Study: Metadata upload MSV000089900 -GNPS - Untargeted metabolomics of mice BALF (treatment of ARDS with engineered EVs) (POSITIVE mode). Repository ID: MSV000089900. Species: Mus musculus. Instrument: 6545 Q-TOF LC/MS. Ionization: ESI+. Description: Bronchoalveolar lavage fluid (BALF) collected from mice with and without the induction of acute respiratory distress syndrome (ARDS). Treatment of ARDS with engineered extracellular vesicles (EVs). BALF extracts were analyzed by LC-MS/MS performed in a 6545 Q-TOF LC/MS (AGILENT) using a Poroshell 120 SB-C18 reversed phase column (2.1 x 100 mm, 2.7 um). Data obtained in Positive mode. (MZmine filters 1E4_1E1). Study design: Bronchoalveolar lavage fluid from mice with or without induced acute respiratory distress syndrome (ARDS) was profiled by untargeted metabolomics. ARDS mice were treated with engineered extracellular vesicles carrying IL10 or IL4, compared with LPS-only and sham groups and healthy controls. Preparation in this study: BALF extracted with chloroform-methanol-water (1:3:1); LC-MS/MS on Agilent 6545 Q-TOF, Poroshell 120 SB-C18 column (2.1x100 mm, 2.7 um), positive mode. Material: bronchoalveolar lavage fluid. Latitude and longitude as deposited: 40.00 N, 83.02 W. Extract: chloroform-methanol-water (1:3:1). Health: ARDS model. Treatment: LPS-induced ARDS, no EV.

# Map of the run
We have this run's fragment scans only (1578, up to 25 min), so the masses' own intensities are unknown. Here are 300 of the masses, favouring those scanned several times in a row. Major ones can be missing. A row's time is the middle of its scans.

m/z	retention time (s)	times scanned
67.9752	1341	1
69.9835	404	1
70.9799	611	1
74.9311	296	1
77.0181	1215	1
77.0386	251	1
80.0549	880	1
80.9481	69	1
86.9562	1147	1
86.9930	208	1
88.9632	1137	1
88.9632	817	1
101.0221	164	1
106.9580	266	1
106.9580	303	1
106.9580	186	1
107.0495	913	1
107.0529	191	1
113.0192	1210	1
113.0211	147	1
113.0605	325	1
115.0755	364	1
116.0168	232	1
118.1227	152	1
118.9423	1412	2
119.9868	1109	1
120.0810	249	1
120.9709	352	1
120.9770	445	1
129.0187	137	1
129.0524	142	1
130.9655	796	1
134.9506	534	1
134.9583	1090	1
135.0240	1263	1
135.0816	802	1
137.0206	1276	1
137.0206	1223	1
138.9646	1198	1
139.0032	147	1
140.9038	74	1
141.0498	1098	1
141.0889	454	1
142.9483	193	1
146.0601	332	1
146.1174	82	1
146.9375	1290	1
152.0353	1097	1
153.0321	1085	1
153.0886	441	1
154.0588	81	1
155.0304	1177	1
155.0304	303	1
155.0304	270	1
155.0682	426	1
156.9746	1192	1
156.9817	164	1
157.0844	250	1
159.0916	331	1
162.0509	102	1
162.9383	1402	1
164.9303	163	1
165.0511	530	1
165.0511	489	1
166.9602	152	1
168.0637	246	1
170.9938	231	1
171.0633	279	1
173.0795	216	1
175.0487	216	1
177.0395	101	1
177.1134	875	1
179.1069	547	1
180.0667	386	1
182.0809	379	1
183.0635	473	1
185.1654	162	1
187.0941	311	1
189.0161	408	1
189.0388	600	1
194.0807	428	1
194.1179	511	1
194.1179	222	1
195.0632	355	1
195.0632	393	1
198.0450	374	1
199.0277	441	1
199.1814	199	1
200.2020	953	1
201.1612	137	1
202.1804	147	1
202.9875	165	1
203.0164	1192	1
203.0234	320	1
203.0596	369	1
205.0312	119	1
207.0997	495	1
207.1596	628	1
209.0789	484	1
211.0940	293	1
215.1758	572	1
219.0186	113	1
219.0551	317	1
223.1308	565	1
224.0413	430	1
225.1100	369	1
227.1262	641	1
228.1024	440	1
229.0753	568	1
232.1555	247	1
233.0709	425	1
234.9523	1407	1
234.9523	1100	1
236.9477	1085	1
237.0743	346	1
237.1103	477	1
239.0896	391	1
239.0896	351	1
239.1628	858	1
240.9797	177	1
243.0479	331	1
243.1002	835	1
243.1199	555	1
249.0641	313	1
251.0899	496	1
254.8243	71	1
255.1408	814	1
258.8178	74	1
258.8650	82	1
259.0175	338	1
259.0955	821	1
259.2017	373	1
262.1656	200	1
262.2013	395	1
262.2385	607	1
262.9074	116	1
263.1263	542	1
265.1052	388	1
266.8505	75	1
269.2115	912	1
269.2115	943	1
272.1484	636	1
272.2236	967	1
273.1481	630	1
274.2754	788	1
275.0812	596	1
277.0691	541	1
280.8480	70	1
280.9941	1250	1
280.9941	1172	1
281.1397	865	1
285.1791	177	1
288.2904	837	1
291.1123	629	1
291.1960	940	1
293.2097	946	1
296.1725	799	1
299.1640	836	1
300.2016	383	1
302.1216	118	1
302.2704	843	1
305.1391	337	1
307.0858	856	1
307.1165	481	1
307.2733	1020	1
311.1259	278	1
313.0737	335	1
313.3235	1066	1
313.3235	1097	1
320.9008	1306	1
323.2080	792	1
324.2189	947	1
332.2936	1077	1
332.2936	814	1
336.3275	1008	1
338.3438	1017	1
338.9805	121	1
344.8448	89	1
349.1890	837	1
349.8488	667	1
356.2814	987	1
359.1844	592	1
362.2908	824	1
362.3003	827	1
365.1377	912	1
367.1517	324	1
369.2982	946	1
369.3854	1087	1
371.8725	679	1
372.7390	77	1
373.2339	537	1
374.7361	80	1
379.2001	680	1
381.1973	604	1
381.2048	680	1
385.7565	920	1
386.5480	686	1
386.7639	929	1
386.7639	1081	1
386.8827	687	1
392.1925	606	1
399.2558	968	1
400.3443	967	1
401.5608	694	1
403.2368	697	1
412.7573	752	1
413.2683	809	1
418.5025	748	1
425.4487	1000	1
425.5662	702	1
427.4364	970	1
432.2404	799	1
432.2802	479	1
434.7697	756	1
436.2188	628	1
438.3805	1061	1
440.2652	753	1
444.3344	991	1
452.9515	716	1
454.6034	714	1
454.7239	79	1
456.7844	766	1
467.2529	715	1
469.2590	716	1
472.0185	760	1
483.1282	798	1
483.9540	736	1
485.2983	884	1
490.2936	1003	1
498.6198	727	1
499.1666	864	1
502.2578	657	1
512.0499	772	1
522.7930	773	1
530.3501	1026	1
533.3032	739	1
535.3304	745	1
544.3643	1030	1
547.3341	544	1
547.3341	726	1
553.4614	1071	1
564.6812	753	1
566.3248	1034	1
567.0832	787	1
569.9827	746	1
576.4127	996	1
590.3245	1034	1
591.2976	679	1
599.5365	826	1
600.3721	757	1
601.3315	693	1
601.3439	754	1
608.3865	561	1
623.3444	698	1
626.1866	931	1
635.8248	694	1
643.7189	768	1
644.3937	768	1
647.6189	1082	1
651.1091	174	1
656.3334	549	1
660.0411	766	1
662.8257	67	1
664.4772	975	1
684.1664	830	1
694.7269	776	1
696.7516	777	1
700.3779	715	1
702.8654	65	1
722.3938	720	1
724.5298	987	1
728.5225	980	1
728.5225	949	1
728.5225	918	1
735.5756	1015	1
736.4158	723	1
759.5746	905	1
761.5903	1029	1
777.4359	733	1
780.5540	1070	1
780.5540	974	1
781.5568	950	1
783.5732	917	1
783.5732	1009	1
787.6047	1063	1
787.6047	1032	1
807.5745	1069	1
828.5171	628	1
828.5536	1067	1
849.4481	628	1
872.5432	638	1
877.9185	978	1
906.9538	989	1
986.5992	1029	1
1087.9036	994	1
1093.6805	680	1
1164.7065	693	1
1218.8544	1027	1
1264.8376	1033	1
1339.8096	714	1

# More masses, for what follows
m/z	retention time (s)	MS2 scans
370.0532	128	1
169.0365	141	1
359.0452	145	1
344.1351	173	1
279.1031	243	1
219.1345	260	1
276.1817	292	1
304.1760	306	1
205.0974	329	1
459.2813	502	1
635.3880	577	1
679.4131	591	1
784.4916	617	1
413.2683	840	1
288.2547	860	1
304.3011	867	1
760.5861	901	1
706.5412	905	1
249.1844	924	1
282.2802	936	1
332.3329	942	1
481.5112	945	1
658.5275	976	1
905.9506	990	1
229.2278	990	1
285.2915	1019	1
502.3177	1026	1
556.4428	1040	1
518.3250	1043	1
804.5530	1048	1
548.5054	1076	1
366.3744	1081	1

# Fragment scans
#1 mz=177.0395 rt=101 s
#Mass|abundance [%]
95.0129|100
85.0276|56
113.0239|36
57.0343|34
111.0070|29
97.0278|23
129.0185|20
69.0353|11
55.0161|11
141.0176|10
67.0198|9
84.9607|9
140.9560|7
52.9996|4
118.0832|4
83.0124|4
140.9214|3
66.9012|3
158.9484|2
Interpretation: Putatively Ascorbic acid (C6H8O6, [M+H]+): O=C1OC(C(O)CO)C(O)=C1O Could also be OCC(O)c1oc(O)c(O)c1O.
Peak assignments: m/z 55.0161 C3H3O+ loss of C3H6O5 | m/z 57.0343 C3H5O+ loss of C3H4O5 | m/z 67.0198 C4H3O+ loss of C2H6O5 | m/z 69.0353 C4H5O+ loss of C2H4O5 | m/z 83.0124 C4H3O2+ loss of C2H6O4 | m/z 85.0276 C4H5O2+ loss of C2H4O4 | m/z 95.0129 C5H3O2+ | m/z 97.0278 C5H5O2+ loss of CH4O4 | m/z 111.0070 C5H3O3+ | m/z 113.0239 C5H5O3+ loss of CH2O2 + H2O | m/z 129.0185 C5H5O4+ loss of CH4O2 | m/z 141.0176 C6H5O4+ loss of 2 H2O

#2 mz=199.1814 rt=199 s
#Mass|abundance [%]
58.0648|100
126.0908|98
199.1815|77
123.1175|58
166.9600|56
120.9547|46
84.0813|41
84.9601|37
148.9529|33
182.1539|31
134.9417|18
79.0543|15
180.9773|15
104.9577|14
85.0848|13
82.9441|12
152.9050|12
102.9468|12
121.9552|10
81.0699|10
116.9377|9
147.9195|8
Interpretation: Tentatively N-(2,2,6,6-tetramethylpiperidin-4-yl)acetamide, CC(=O)NC1CC(C)(C)NC(C)(C)C1 (C11H22N2O, [M+H]+).
Peak assignments: m/z 58.0648 C3H8N+ loss of C8H15NO | m/z 79.0543 C6H7+ | m/z 81.0699 C6H9+ loss of C5H14N2O | m/z 84.0813 C5H10N+ loss of C6H13NO | m/z 123.1175 C9H15+ loss of C2H8N2O | m/z 126.0908 C7H12NO+ loss of C4H11N | m/z 182.1539 C11H20NO+ loss of NH3 | m/z 199.1815 C11H23N2O+ precursor
Structure candidates for C11H22N2O [M+H]+, most likely first: N-(2,2,6,6-tetramethylpiperidin-4-yl)acetamide, CC(=O)NC1CC(C)(C)NC(C)(C)C1: 54% | something else: 46%

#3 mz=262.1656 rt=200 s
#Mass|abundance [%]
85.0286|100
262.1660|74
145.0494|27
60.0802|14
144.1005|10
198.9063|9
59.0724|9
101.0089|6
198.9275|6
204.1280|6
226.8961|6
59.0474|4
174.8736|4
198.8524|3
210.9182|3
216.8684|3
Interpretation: CAR 5:0;O, C12H23NO5, [M+H]+; acylcarnitine by its class-specific fragments.
Peak assignments: m/z 59.0474 C3H7O+ | m/z 60.0802 C3H10N+ | m/z 85.0286 C4H5O2+ loss of C8H19NO3 | m/z 144.1005 C7H14NO2+ loss of C5H10O3 | m/z 145.0494 C6H9O4+ loss of C6H15NO | m/z 262.1660 C12H24NO5+ precursor

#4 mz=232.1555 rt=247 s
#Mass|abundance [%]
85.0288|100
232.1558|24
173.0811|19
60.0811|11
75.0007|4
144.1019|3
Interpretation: [M+H]+ of CAR 4:0, C11H21NO4 (rule-based lipid annotation).
Peak assignments: m/z 60.0811 C3H10N+ loss of C8H12O4 | m/z 85.0288 C4H5O2+ loss of C7H17NO2 | m/z 173.0811 C8H13O4+ loss of C3H9N | m/z 232.1558 C11H22NO4+ precursor

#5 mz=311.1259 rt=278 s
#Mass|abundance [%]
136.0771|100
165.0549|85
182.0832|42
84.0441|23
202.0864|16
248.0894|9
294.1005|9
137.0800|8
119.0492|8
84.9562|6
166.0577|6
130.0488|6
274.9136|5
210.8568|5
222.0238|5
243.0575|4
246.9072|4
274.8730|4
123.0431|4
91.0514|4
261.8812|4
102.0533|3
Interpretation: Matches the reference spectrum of Glutamyltyrosine. Formula C14H18N2O6, ion [M+H]+, structure c1cc(CC(N=C(O)CCC(N)C(=O)O)C(=O)O)ccc1O.
Peak assignments: m/z 84.0441 C4H6NO+ | m/z 102.0533 C4H8NO2+ | m/z 119.0492 C8H7O+ loss of C6H12N2O5 | m/z 123.0431 C7H7O2+ loss of C7H12N2O4 | m/z 130.0488 C5H8NO3+ loss of C9H11NO3 | m/z 136.0771 C8H10NO+ tyrosine immonium | m/z 165.0549 C9H9O3+ loss of C5H10N2O3 | m/z 182.0832 C9H12NO3+ loss of C5H7NO3 | m/z 202.0864 C12H12NO2+ loss of C2H7NO4 | m/z 248.0894 C13H14NO4+ loss of CH5NO2 | m/z 294.1005 C14H16NO6+ loss of NH3

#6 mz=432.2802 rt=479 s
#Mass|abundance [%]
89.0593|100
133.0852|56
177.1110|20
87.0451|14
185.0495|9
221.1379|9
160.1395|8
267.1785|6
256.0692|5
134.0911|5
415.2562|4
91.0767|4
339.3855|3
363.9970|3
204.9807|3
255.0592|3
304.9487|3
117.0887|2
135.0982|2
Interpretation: Likely Nonaethylene glycol, OCCOCCOCCOCCOCCOCCOCCOCCOCCO (C18H38O10, [M+NH4]+). Likely class: Organooxygen compounds.
Peak assignments: m/z 87.0451 C4H7O2+ | m/z 89.0593 C4H9O2+ | m/z 91.0767 C4H11O2+ | m/z 133.0852 C6H13O3+ | m/z 177.1110 C8H17O4+ | m/z 221.1379 C10H21O5+ | m/z 267.1785 C12H27O6+ loss of C6H15NO4 | m/z 415.2562 C18H39O10+ loss of NH3
Structure candidates for C18H38O10 [M+NH4]+, most likely first: Nonaethylene glycol, OCCOCCOCCOCCOCCOCCOCCOCCOCCO: 85% | something else: 15%

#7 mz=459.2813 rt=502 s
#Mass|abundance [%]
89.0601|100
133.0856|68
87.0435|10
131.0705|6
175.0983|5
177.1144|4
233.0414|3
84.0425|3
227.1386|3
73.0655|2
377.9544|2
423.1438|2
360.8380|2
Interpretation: Likely decaethylene glycol, OCCOCCOCCOCCOCCOCCOCCOCCOCCOCCO (C20H42O11, [M+H]+). Likely class: Organooxygen compounds.
Peak assignments: m/z 87.0435 C4H7O2+ | m/z 89.0601 C4H9O2+ | m/z 131.0705 C6H11O3+ | m/z 133.0856 C6H13O3+ | m/z 175.0983 C8H15O4+
Structure candidates for C20H42O11 [M+H]+, most likely first: decaethylene glycol, OCCOCCOCCOCCOCCOCCOCCOCCOCCOCCO: 80% | something else: 20%

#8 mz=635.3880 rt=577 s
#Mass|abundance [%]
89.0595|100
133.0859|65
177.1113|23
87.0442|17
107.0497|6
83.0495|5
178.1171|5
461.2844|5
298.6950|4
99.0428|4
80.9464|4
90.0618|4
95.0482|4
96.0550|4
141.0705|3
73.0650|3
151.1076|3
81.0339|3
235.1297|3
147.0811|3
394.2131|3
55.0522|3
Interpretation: Likely HO-PEG14-OH, OCCOCCOCCOCCOCCOCCOCCOCCOCCOCCOCCOCCOCCOCCO (C28H58O15, [M+H]+).
Peak assignments: m/z 83.0495 C5H7O+ | m/z 87.0442 C4H7O2+ | m/z 89.0595 C4H9O2+ | m/z 99.0428 C5H7O2+ | m/z 107.0497 C7H7O+ | m/z 133.0859 C6H13O3+ | m/z 177.1113 C8H17O4+
Structure candidates for C28H58O15 [M+H]+, most likely first: HO-PEG14-OH, OCCOCCOCCOCCOCCOCCOCCOCCOCCOCCOCCOCCOCCOCCO: 79% | something else: 21%

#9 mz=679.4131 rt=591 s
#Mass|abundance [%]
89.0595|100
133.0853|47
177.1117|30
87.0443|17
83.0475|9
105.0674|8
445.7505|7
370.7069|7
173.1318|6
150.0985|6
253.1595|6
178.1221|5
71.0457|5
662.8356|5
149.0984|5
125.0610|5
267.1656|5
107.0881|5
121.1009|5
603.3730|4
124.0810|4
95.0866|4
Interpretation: Best structure, with high confidence: HO-PEG15-OH, OCCOCCOCCOCCOCCOCCOCCOCCOCCOCCOCCOCCOCCOCCOCCO (C30H62O16, [M+H]+).
Peak assignments: m/z 83.0475 C5H7O+ | m/z 87.0443 C4H7O2+ | m/z 89.0595 C4H9O2+ | m/z 121.1009 C9H13+ | m/z 125.0610 C7H9O2+ | m/z 133.0853 C6H13O3+ | m/z 173.1318 C13H17+ | m/z 177.1117 C8H17O4+ | m/z 253.1595 C18H21O+
Structure candidates for C30H62O16 [M+H]+, most likely first: HO-PEG15-OH, OCCOCCOCCOCCOCCOCCOCCOCCOCCOCCOCCOCCOCCOCCOCCO: 95% | something else: 5%

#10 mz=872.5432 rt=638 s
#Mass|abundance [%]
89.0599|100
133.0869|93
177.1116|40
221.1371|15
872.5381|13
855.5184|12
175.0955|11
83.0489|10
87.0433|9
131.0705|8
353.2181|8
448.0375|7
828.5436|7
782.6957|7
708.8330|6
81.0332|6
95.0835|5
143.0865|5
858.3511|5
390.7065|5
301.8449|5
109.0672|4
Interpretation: Tentatively OCCOCCOCCOCCOCCOCCOCCOCCOCCOCCOCCOCCOCCOCCOCCOCCOCCOCCOCCO (C38H78O20, [M+NH4]+). Likely class: Organooxygen compounds.
Peak assignments: m/z 81.0332 C5H5O+ | m/z 83.0489 C5H7O+ | m/z 87.0433 C4H7O2+ | m/z 89.0599 C4H9O2+ | m/z 131.0705 C6H11O3+ | m/z 133.0869 C6H13O3+ | m/z 143.0865 C11H11+ | m/z 175.0955 C8H15O4+ | m/z 177.1116 C8H17O4+ | m/z 221.1371 C10H21O5+ | m/z 353.2181 C16H33O8+ | m/z 855.5184 C38H79O20+ loss of NH3 | m/z 872.5381 C38H82NO20+ precursor
Structure candidates for C38H78O20 [M+NH4]+, most likely first: OCCOCCOCCOCCOCCOCCOCCOCCOCCOCCOCCOCCOCCOCCOCCOCCOCCOCCOCCO: 65% | something else: 35%

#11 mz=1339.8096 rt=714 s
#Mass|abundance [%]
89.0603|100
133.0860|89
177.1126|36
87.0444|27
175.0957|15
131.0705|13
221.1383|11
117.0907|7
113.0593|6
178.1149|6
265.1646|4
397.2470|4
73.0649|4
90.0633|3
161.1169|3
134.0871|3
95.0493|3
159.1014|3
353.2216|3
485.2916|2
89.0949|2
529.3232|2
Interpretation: Tentatively OCCOCCOCCOCCOCCOCCOCCOCCOCCOCCOCCOCCOCCOCCOCCOCCOCCOCCOCCOCCOCCOCCOCCOCCOCCOCCOCCOCCOCCOCCO or a related isomer (C60H122O31, [M+H]+).
Peak assignments: m/z 87.0444 C4H7O2+ | m/z 89.0603 C4H9O2+ | m/z 113.0593 C6H9O2+ | m/z 117.0907 C6H13O2+ | m/z 131.0705 C6H11O3+ | m/z 133.0860 C6H13O3+ | m/z 175.0957 C8H15O4+ | m/z 177.1126 C8H17O4+ | m/z 221.1383 C10H21O5+ | m/z 265.1646 C12H25O6+

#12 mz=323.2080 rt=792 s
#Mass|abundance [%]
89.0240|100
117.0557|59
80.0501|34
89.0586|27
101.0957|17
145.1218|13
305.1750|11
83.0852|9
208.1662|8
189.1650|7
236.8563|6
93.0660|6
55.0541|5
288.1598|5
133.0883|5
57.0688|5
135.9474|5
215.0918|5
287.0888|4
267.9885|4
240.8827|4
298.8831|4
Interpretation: Tentatively 2-[2-[2-(2-butoxyethoxy)ethoxy]ethoxy]ethyl ethyl carbonate, CCCCOCCOCCOCCOCCOC(=O)OCC (C15H30O7, [M+H]+).
Peak assignments: m/z 55.0541 C4H7+ | m/z 57.0688 C4H9+ | m/z 83.0852 C6H11+ | m/z 89.0240 C3H5O3+ | m/z 89.0586 C4H9O2+ | m/z 101.0957 C6H13O+ | m/z 117.0557 C5H9O3+ | m/z 145.1218 C8H17O2+ loss of C7H14O5 | m/z 189.1650 C14H21+
Structure candidates for C15H30O7 [M+H]+, most likely first: 2-[2-[2-(2-butoxyethoxy)ethoxy]ethoxy]ethyl ethyl carbonate, CCCCOCCOCCOCCOCCOC(=O)OCC: 69% | something else: 31%

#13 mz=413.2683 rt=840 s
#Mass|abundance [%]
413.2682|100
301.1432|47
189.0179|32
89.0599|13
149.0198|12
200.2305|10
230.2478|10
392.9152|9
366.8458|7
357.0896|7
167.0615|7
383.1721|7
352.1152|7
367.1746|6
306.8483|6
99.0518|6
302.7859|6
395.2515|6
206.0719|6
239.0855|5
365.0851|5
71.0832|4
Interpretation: Tentatively Diisooctyl phthalate, CC(C)CCCCCOC(=O)c1ccccc1C(=O)OCCCCCC(C)C or a related isomer (C24H38O4, [M+Na]+).

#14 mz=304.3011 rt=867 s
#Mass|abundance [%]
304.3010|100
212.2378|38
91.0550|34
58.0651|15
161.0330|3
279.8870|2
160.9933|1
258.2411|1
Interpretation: Benzododecinium, CCCCCCCCCCCC[N+](C)(C)Cc1ccccc1 or a close isomer (C21H38N, [M]+).
Peak assignments: m/z 58.0651 C3H8N+ | m/z 91.0550 C7H7+ | m/z 212.2378 C14H30N+ loss of C7H8 | m/z 304.3010 C21H38N+ precursor

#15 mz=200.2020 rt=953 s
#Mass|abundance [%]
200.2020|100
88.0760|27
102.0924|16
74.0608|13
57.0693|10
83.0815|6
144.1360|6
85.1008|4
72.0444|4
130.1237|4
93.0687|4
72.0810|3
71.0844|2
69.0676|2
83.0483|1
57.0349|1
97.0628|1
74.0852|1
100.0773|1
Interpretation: [M+H]+ of C12H25NO; probably Dodecanamide, CCCCCCCCCCCC(N)=O or a near isomer.
Peak assignments: m/z 57.0349 C3H5O+ loss of C9H21N | m/z 57.0693 C4H9+ loss of C8H17NO | m/z 71.0844 C5H11+ loss of C7H15NO | m/z 72.0444 C3H6NO+ loss of C9H20 | m/z 72.0810 C4H10N+ loss of C8H16O | m/z 74.0608 C3H8NO+ loss of C9H18 | m/z 83.0483 C5H7O+ | m/z 85.1008 C6H13+ loss of C6H13NO | m/z 88.0760 C4H10NO+ loss of C8H16 | m/z 93.0687 C7H9+ | m/z 102.0924 C5H12NO+ loss of C7H14 | m/z 130.1237 C7H16NO+ loss of C5H10 | m/z 200.2020 C12H26NO+ precursor

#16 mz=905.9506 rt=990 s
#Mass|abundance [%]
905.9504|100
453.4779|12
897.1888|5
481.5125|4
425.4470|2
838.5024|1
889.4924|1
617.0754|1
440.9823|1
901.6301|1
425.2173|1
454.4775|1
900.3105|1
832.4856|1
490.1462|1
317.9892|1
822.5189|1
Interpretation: Tentatively 1-dodecyl-3-hexadecylurea, CCCCCCCCCCCCCCCCNC(=O)NCCCCCCCCCCCC or a related isomer (C29H60N2O, [2M+H]+). This ion alone may not settle the call.
Peak assignments: m/z 425.4470 C27H57N2O+ | m/z 453.4779 C29H61N2O+ | m/z 454.4775 C28H60N3O+ | m/z 481.5125 C31H65N2O+ | m/z 905.9504 C58H121N4O2+ precursor

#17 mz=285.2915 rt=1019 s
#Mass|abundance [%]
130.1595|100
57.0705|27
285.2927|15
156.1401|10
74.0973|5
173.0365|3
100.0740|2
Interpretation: Likely 1,1,3,3-Tetrabutylurea, CCCCN(CCCC)C(O)=[N+](CCCC)CCCC (C17H36N2O, [M+H]+).
Peak assignments: m/z 57.0705 C4H9+ | m/z 74.0973 C4H12N+ | m/z 130.1595 C8H20N+ loss of C9H17NO | m/z 156.1401 C9H18NO+ loss of C8H19N | m/z 285.2927 C17H37N2O+ precursor
Structure candidates for C17H37N2O [M+H]+, most likely first: 1,1,3,3-Tetrabutylurea, CCCCN(CCCC)C(O)=[N+](CCCC)CCCC: 72% | something else: 28%

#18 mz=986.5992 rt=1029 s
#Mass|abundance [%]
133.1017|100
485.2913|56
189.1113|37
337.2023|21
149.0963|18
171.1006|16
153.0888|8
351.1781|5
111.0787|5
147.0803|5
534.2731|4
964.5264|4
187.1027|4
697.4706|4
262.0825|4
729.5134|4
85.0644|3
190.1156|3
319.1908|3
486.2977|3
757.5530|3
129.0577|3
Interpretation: Likely CCCc1ccc(C2OC(C(O)CO)C3OC(c4ccc(CCC)cc4)OC(CCC)C3O2)cc1 (C29H40O6, [2M+NH4]+). Likely class: Benzene and substituted derivatives. This ion alone may not settle the call.
Peak assignments: m/z 133.1017 C10H13+ | m/z 147.0803 C10H11O+ | m/z 149.0963 C10H13O+ | m/z 171.1006 C9H15O3+ | m/z 189.1113 C9H17O4+ | m/z 337.2023 C19H29O5+ | m/z 697.4706 C42H65O8+

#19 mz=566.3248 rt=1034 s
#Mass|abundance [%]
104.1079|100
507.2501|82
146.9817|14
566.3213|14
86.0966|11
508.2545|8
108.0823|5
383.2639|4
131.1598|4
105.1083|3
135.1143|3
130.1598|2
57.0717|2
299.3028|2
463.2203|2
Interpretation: Probably LPC 20:4, C28H50NO7P, as [M+Na]+.
Peak assignments: m/z 86.0966 C5H12N+ | m/z 104.1079 C5H14NO+ | m/z 108.0823 C7H10N+ | m/z 146.9817 C2H5NaO4P+ | m/z 507.2501 C25H41NaO7P+ loss of C3H9N | m/z 566.3213 C28H50NNaO7P+ precursor

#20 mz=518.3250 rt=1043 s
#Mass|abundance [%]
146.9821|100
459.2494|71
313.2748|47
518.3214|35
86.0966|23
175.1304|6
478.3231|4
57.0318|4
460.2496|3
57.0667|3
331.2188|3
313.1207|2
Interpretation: Tentatively the lipid LPC 16:0 (C24H50NO7P, [M+Na]+).
Peak assignments: m/z 86.0966 C5H12N+ | m/z 146.9821 C2H5NaO4P+ | m/z 313.2748 C19H37O3+ | m/z 459.2494 C21H41NaO7P+ loss of C3H9N | m/z 518.3214 C24H50NNaO7P+ precursor

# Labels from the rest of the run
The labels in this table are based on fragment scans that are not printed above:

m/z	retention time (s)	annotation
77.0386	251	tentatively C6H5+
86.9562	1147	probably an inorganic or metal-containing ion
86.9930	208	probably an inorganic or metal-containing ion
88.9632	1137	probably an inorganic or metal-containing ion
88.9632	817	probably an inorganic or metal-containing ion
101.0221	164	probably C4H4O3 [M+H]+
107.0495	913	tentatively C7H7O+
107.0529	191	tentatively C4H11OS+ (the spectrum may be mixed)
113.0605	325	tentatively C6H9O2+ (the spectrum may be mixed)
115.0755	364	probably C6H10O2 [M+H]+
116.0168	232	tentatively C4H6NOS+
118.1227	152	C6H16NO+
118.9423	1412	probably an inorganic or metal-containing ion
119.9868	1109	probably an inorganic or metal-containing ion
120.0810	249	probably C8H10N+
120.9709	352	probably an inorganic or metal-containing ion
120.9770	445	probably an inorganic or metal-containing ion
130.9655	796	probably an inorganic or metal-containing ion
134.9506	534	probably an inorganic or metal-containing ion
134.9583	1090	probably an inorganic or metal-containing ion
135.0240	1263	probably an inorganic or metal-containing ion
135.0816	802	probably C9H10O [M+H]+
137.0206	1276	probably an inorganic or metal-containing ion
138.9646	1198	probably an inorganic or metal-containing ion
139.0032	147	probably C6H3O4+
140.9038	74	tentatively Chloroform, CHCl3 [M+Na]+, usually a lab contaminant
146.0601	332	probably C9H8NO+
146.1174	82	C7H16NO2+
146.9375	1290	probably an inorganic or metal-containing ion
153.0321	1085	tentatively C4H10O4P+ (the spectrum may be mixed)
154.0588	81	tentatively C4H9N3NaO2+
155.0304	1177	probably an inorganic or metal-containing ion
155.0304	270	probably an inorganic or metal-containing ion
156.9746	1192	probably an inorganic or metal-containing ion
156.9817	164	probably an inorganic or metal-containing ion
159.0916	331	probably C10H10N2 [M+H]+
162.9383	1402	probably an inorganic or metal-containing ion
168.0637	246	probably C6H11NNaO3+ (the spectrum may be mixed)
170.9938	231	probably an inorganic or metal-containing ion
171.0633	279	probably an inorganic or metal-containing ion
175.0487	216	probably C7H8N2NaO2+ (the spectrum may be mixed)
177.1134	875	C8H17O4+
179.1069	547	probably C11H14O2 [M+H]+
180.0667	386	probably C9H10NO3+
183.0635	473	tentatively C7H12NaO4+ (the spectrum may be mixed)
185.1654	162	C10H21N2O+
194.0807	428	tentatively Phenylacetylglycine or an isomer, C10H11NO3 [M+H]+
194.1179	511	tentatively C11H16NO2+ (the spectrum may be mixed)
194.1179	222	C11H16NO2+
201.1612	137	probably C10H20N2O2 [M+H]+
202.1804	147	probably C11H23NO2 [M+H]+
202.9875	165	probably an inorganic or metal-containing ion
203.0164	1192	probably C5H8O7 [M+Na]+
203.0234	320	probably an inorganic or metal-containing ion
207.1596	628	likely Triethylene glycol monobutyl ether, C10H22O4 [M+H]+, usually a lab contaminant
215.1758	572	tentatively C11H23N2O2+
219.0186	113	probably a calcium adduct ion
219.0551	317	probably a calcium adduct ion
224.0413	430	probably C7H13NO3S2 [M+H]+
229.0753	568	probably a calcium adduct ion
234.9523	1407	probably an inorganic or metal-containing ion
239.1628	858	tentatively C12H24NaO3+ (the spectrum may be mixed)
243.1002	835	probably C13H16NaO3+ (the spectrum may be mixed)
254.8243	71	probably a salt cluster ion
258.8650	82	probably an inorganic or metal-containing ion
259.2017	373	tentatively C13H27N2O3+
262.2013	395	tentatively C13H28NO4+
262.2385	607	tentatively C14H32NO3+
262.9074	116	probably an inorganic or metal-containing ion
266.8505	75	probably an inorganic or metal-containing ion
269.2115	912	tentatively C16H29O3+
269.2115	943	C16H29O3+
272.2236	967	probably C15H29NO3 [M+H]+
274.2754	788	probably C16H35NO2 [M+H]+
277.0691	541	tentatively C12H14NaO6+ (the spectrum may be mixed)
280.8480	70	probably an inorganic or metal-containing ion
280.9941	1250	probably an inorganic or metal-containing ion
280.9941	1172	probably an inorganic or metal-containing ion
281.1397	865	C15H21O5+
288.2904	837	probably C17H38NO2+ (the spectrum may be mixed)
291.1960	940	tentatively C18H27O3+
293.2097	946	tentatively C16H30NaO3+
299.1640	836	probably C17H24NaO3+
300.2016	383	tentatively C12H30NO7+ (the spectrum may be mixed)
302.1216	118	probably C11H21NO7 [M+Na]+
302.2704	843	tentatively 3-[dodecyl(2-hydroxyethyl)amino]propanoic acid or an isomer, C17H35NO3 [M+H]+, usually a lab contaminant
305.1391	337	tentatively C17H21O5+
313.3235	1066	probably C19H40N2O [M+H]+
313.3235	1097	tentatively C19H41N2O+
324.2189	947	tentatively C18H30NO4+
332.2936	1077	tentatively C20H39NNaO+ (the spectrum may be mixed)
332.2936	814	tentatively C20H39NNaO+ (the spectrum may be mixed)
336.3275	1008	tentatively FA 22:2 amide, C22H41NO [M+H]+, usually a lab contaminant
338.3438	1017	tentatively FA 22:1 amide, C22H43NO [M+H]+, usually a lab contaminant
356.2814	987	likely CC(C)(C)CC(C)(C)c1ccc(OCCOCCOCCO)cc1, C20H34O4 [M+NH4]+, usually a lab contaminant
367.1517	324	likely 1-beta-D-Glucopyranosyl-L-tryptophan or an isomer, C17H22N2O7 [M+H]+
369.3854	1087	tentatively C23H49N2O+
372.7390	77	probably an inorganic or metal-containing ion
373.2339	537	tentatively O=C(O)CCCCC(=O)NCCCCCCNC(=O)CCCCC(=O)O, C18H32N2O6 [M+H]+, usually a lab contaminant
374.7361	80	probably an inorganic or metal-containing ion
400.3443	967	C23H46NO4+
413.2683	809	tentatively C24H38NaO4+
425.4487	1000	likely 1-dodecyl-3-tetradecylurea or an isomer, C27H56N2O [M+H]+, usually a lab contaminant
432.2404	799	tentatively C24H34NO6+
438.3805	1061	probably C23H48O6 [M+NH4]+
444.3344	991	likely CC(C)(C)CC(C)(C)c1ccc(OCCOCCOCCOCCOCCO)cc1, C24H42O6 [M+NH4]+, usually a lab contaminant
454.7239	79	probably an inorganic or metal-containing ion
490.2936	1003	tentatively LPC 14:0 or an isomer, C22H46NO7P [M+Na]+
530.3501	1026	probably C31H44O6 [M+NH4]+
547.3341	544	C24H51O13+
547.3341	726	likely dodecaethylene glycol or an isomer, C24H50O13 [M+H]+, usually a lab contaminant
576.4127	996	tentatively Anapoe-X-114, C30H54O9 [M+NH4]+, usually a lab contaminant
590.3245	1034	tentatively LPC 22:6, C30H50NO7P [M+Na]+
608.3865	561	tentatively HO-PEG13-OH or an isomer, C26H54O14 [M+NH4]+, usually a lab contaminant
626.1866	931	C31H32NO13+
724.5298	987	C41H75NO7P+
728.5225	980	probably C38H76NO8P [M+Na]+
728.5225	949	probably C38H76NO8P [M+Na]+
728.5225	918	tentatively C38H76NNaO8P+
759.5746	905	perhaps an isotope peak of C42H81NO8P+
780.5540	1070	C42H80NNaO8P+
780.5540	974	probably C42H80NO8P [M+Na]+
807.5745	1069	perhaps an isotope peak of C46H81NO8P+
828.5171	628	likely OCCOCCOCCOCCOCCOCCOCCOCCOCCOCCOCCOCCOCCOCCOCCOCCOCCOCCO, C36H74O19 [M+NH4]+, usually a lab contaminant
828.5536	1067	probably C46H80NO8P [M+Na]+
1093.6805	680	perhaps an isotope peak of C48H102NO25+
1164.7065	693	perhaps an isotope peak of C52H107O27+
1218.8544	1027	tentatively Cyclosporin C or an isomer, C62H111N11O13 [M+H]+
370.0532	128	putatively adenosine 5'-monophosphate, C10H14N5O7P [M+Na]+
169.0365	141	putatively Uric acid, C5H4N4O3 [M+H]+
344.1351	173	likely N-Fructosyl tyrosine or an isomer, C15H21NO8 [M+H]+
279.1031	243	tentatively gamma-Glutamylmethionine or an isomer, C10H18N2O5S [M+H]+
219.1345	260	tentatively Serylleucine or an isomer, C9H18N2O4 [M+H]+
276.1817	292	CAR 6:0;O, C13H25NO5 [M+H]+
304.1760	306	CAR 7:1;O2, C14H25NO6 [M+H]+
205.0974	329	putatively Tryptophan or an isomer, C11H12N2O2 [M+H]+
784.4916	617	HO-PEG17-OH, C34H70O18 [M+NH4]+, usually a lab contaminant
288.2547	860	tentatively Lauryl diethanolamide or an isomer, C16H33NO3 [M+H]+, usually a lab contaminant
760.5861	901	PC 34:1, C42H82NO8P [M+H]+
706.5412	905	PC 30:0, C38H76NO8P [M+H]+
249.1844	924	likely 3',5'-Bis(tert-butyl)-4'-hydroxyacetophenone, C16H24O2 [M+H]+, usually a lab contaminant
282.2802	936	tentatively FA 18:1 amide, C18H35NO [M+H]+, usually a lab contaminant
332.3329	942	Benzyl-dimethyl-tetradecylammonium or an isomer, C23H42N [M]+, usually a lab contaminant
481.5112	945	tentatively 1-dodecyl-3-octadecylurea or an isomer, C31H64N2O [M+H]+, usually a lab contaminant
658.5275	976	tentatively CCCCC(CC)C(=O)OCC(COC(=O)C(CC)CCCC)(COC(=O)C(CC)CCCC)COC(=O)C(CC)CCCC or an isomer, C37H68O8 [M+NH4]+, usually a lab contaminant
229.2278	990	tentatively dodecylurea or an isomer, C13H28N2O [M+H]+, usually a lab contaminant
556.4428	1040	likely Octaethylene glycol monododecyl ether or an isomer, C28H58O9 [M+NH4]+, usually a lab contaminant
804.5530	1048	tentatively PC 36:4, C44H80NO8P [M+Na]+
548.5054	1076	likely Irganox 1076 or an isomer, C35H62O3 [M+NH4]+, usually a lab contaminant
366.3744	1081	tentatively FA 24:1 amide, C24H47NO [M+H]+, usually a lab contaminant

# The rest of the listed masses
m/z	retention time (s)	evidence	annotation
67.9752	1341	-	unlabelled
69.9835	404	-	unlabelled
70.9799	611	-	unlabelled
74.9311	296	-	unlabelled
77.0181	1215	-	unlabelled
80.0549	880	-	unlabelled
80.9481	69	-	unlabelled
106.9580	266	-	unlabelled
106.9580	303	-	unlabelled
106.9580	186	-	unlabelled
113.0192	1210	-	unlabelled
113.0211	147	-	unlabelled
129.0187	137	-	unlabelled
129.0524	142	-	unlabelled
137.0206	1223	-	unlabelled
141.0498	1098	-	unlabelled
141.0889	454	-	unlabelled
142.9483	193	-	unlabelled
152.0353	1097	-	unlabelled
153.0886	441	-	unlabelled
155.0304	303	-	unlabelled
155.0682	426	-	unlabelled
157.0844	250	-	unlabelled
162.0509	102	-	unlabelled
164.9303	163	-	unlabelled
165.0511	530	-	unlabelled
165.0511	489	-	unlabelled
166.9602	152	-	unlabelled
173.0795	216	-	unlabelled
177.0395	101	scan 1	putatively Ascorbic acid or an isomer, C6H8O6 [M+H]+
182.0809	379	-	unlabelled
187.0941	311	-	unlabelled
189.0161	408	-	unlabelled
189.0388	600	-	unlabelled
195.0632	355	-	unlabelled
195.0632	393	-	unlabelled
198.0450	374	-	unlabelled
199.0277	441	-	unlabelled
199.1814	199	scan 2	tentatively N-(2,2,6,6-tetramethylpiperidin-4-yl)acetamide, C11H22N2O [M+H]+, usually a lab contaminant
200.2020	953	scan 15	likely Dodecanamide or an isomer, C12H25NO [M+H]+, usually a lab contaminant
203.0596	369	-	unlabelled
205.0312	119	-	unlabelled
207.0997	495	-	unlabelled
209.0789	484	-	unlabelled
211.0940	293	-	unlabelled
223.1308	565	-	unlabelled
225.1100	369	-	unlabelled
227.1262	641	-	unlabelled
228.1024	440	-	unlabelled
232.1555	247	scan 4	CAR 4:0, C11H21NO4 [M+H]+
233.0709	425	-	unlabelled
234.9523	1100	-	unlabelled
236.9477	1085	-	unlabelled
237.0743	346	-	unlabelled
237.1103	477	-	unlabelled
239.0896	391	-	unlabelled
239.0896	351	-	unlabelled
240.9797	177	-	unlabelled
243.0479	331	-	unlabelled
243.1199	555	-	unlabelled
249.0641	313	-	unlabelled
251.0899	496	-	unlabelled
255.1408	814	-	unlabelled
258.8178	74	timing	probably [2M+Na]+ of the molecule that gives 140.9038 (tentatively Chloroform), usually a lab contaminant
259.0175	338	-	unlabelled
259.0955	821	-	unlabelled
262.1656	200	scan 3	CAR 5:0;O, C12H23NO5 [M+H]+
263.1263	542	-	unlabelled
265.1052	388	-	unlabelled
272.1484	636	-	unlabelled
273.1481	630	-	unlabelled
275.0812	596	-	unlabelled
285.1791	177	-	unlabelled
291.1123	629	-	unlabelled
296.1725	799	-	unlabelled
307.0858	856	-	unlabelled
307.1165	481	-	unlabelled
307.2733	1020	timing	probably [M+Na]+ of the molecule that gives 285.2915 (likely 1,1,3,3-Tetrabutylurea), usually a lab contaminant
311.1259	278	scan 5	putatively Glutamyltyrosine, C14H18N2O6 [M+H]+
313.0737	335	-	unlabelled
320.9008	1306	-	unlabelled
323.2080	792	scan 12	tentatively 2-[2-[2-(2-butoxyethoxy)ethoxy]ethoxy]ethyl ethyl carbonate, C15H30O7 [M+H]+, usually a lab contaminant
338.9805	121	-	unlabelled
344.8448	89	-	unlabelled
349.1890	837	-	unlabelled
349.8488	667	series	likely an ethoxylated polymer, in a series with steps of C2H4O
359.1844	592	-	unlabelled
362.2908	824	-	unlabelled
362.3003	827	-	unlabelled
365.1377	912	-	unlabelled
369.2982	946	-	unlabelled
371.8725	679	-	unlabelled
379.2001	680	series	likely an ethoxylated polymer, in a series with steps of C2H4O
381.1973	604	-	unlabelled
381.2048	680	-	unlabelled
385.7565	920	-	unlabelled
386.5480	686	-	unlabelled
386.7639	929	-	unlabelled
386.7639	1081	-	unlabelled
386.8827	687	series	likely an ethoxylated polymer, in a series with steps of C2H4O
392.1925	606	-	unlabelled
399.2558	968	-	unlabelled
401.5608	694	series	likely an ethoxylated polymer, in a series with steps of C2H4O
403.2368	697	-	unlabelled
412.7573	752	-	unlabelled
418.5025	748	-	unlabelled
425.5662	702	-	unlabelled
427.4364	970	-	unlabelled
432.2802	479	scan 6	likely Nonaethylene glycol, C18H38O10 [M+NH4]+, usually a lab contaminant
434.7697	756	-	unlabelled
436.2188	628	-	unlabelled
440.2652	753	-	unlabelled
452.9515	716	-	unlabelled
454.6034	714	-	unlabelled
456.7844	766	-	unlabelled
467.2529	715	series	likely an ethoxylated polymer, in a series with steps of C2H4O
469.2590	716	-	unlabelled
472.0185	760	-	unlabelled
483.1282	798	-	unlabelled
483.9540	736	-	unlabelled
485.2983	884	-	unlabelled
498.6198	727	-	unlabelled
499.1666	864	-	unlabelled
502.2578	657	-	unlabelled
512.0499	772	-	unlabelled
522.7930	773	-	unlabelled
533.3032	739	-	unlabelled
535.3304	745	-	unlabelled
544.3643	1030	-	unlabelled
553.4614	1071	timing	probably [M+Na]+ of the molecule that gives 548.5054 (likely Irganox 1076 or an isomer), usually a lab contaminant
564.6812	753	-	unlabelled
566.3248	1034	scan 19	likely LPC 20:4, C28H50NO7P [M+Na]+
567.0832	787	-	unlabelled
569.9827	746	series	likely an ethoxylated polymer, in a series with steps of C2H4O
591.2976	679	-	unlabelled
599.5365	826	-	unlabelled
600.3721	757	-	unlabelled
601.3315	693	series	likely an ethoxylated polymer, in a series with steps of C2H4O
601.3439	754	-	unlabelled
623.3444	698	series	likely an ethoxylated polymer, in a series with steps of C2H4O
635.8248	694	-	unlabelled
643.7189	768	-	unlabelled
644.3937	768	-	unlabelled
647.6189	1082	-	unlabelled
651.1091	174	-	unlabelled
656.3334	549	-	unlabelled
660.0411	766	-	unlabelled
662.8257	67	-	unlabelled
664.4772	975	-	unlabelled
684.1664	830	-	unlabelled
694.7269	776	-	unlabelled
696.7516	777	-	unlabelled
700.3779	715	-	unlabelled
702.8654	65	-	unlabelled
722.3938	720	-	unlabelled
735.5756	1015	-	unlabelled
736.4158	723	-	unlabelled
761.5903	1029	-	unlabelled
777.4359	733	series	likely an ethoxylated polymer, in a series with steps of C2H4O
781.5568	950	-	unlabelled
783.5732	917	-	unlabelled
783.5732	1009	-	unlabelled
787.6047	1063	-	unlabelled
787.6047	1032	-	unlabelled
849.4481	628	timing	probably [M+K]+ of the molecule that gives 828.5171 (C36H74O19), usually a lab contaminant
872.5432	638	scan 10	tentatively OCCOCCOCCOCCOCCOCCOCCOCCOCCOCCOCCOCCOCCOCCOCCOCCOCCOCCOCCO, C38H78O20 [M+NH4]+, usually a lab contaminant
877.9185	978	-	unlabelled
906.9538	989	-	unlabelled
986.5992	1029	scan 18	likely CCCc1ccc(C2OC(C(O)CO)C3OC(c4ccc(CCC)cc4)OC(CCC)C3O2)cc1, C29H40O6 [2M+NH4]+
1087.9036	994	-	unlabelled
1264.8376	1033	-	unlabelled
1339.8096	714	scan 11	tentatively OCCOCCOCCOCCOCCOCCOCCOCCOCCOCCOCCOCCOCCOCCOCCOCCOCCOCCOCCOCCOCCOCCOCCOCCOCCOCCOCCOCCOCCOCCO or an isomer, C60H122O31 [M+H]+, usually a lab contaminant
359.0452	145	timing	probably [2M+Na]+ of the molecule that gives 169.0365 (putatively Uric acid)
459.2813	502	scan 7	likely decaethylene glycol, C20H42O11 [M+H]+, usually a lab contaminant
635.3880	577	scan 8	likely HO-PEG14-OH, C28H58O15 [M+H]+, usually a lab contaminant
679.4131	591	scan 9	HO-PEG15-OH, C30H62O16 [M+H]+, usually a lab contaminant
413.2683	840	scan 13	tentatively Diisooctyl phthalate or an isomer, C24H38O4 [M+Na]+, usually a lab contaminant
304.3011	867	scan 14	Benzododecinium or an isomer, C21H38N [M]+, usually a lab contaminant
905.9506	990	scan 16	tentatively 1-dodecyl-3-hexadecylurea or an isomer, C29H60N2O [2M+H]+, usually a lab contaminant
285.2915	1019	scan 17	likely 1,1,3,3-Tetrabutylurea, C17H36N2O [M+H]+, usually a lab contaminant
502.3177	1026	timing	probably [M+NH4]+ of the molecule that gives 986.5992 (C29H40O6)
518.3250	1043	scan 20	tentatively LPC 16:0, C24H50NO7P [M+Na]+

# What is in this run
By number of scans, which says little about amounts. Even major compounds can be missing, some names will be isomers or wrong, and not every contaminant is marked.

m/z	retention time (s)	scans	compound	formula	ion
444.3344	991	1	likely CC(C)(C)CC(C)(C)c1ccc(OCCOCCOCCOCCOCCO)cc1, usually a lab contaminant	C24H42O6	[M+NH4]+
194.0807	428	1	tentatively Phenylacetylglycine or an isomer	C10H11NO3	[M+H]+
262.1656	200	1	CAR 5:0;O	C12H23NO5	[M+H]+
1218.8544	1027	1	tentatively Cyclosporin C or an isomer	C62H111N11O13	[M+H]+
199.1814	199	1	tentatively N-(2,2,6,6-tetramethylpiperidin-4-yl)acetamide, usually a lab contaminant	C11H22N2O	[M+H]+
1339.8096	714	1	tentatively OCCOCCOCCOCCOCCOCCOCCOCCOCCOCCOCCOCCOCCOCCOCCOCCOCCOCCOCCOCCOCCOCCOCCOCCOCCOCCOCCOCCOCCOCCO or an isomer, usually a lab contaminant	C60H122O31	[M+H]+
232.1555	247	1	CAR 4:0	C11H21NO4	[M+H]+
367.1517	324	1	likely 1-beta-D-Glucopyranosyl-L-tryptophan or an isomer	C17H22N2O7	[M+H]+
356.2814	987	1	likely CC(C)(C)CC(C)(C)c1ccc(OCCOCCOCCO)cc1, usually a lab contaminant	C20H34O4	[M+NH4]+
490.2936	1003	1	tentatively LPC 14:0 or an isomer	C22H46NO7P	[M+Na]+
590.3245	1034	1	tentatively LPC 22:6	C30H50NO7P	[M+Na]+
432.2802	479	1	likely Nonaethylene glycol, usually a lab contaminant	C18H38O10	[M+NH4]+
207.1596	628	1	likely Triethylene glycol monobutyl ether, usually a lab contaminant	C10H22O4	[M+H]+
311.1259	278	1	putatively Glutamyltyrosine	C14H18N2O6	[M+H]+
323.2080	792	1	tentatively 2-[2-[2-(2-butoxyethoxy)ethoxy]ethoxy]ethyl ethyl carbonate, usually a lab contaminant	C15H30O7	[M+H]+
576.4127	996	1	tentatively Anapoe-X-114, usually a lab contaminant	C30H54O9	[M+NH4]+
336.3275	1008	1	tentatively FA 22:2 amide, usually a lab contaminant	C22H41NO	[M+H]+
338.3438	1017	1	tentatively FA 22:1 amide, usually a lab contaminant	C22H43NO	[M+H]+
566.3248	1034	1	likely LPC 20:4	C28H50NO7P	[M+Na]+
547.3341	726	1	likely dodecaethylene glycol or an isomer, usually a lab contaminant	C24H50O13	[M+H]+
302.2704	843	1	tentatively 3-[dodecyl(2-hydroxyethyl)amino]propanoic acid or an isomer, usually a lab contaminant	C17H35NO3	[M+H]+
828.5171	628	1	likely OCCOCCOCCOCCOCCOCCOCCOCCOCCOCCOCCOCCOCCOCCOCCOCCOCCOCCO, usually a lab contaminant	C36H74O19	[M+NH4]+
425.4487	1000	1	likely 1-dodecyl-3-tetradecylurea or an isomer, usually a lab contaminant	C27H56N2O	[M+H]+
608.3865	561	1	tentatively HO-PEG13-OH or an isomer, usually a lab contaminant	C26H54O14	[M+NH4]+
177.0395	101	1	putatively Ascorbic acid or an isomer	C6H8O6	[M+H]+
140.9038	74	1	tentatively Chloroform, usually a lab contaminant	CHCl3	[M+Na]+
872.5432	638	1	tentatively OCCOCCOCCOCCOCCOCCOCCOCCOCCOCCOCCOCCOCCOCCOCCOCCOCCOCCOCCO, usually a lab contaminant	C38H78O20	[M+NH4]+
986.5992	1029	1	likely CCCc1ccc(C2OC(C(O)CO)C3OC(c4ccc(CCC)cc4)OC(CCC)C3O2)cc1	C29H40O6	[2M+NH4]+
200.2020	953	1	likely Dodecanamide or an isomer, usually a lab contaminant	C12H25NO	[M+H]+
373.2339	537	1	tentatively O=C(O)CCCCC(=O)NCCCCCCNC(=O)CCCCC(=O)O, usually a lab contaminant	C18H32N2O6	[M+H]+
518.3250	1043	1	tentatively LPC 16:0	C24H50NO7P	[M+Na]+
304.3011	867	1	Benzododecinium or an isomer, usually a lab contaminant	C21H38N	[M]+
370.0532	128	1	putatively adenosine 5'-monophosphate	C10H14N5O7P	[M+Na]+
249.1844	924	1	likely 3',5'-Bis(tert-butyl)-4'-hydroxyacetophenone, usually a lab contaminant	C16H24O2	[M+H]+
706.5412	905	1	PC 30:0	C38H76NO8P	[M+H]+
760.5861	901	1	PC 34:1	C42H82NO8P	[M+H]+
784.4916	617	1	HO-PEG17-OH, usually a lab contaminant	C34H70O18	[M+NH4]+
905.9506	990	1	tentatively 1-dodecyl-3-hexadecylurea or an isomer, usually a lab contaminant	C29H60N2O	[2M+H]+
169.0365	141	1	putatively Uric acid	C5H4N4O3	[M+H]+
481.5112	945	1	tentatively 1-dodecyl-3-octadecylurea or an isomer, usually a lab contaminant	C31H64N2O	[M+H]+
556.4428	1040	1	likely Octaethylene glycol monododecyl ether or an isomer, usually a lab contaminant	C28H58O9	[M+NH4]+
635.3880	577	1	likely HO-PEG14-OH, usually a lab contaminant	C28H58O15	[M+H]+
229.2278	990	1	tentatively dodecylurea or an isomer, usually a lab contaminant	C13H28N2O	[M+H]+
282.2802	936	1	tentatively FA 18:1 amide, usually a lab contaminant	C18H35NO	[M+H]+
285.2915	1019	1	likely 1,1,3,3-Tetrabutylurea, usually a lab contaminant	C17H36N2O	[M+H]+
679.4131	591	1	HO-PEG15-OH, usually a lab contaminant	C30H62O16	[M+H]+
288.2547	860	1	tentatively Lauryl diethanolamide or an isomer, usually a lab contaminant	C16H33NO3	[M+H]+
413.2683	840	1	tentatively Diisooctyl phthalate or an isomer, usually a lab contaminant	C24H38O4	[M+Na]+
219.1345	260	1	tentatively Serylleucine or an isomer	C9H18N2O4	[M+H]+
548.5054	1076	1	likely Irganox 1076 or an isomer, usually a lab contaminant	C35H62O3	[M+NH4]+
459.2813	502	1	likely decaethylene glycol, usually a lab contaminant	C20H42O11	[M+H]+
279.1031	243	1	tentatively gamma-Glutamylmethionine or an isomer	C10H18N2O5S	[M+H]+
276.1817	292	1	CAR 6:0;O	C13H25NO5	[M+H]+
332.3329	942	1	Benzyl-dimethyl-tetradecylammonium or an isomer, usually a lab contaminant	C23H42N	[M]+
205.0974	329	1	putatively Tryptophan or an isomer	C11H12N2O2	[M+H]+
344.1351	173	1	likely N-Fructosyl tyrosine or an isomer	C15H21NO8	[M+H]+
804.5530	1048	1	tentatively PC 36:4	C44H80NO8P	[M+Na]+
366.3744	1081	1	tentatively FA 24:1 amide, usually a lab contaminant	C24H47NO	[M+H]+
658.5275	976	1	tentatively CCCCC(CC)C(=O)OCC(COC(=O)C(CC)CCCC)(COC(=O)C(CC)CCCC)COC(=O)C(CC)CCCC or an isomer, usually a lab contaminant	C37H68O8	[M+NH4]+
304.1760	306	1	CAR 7:1;O2	C14H25NO6	[M+H]+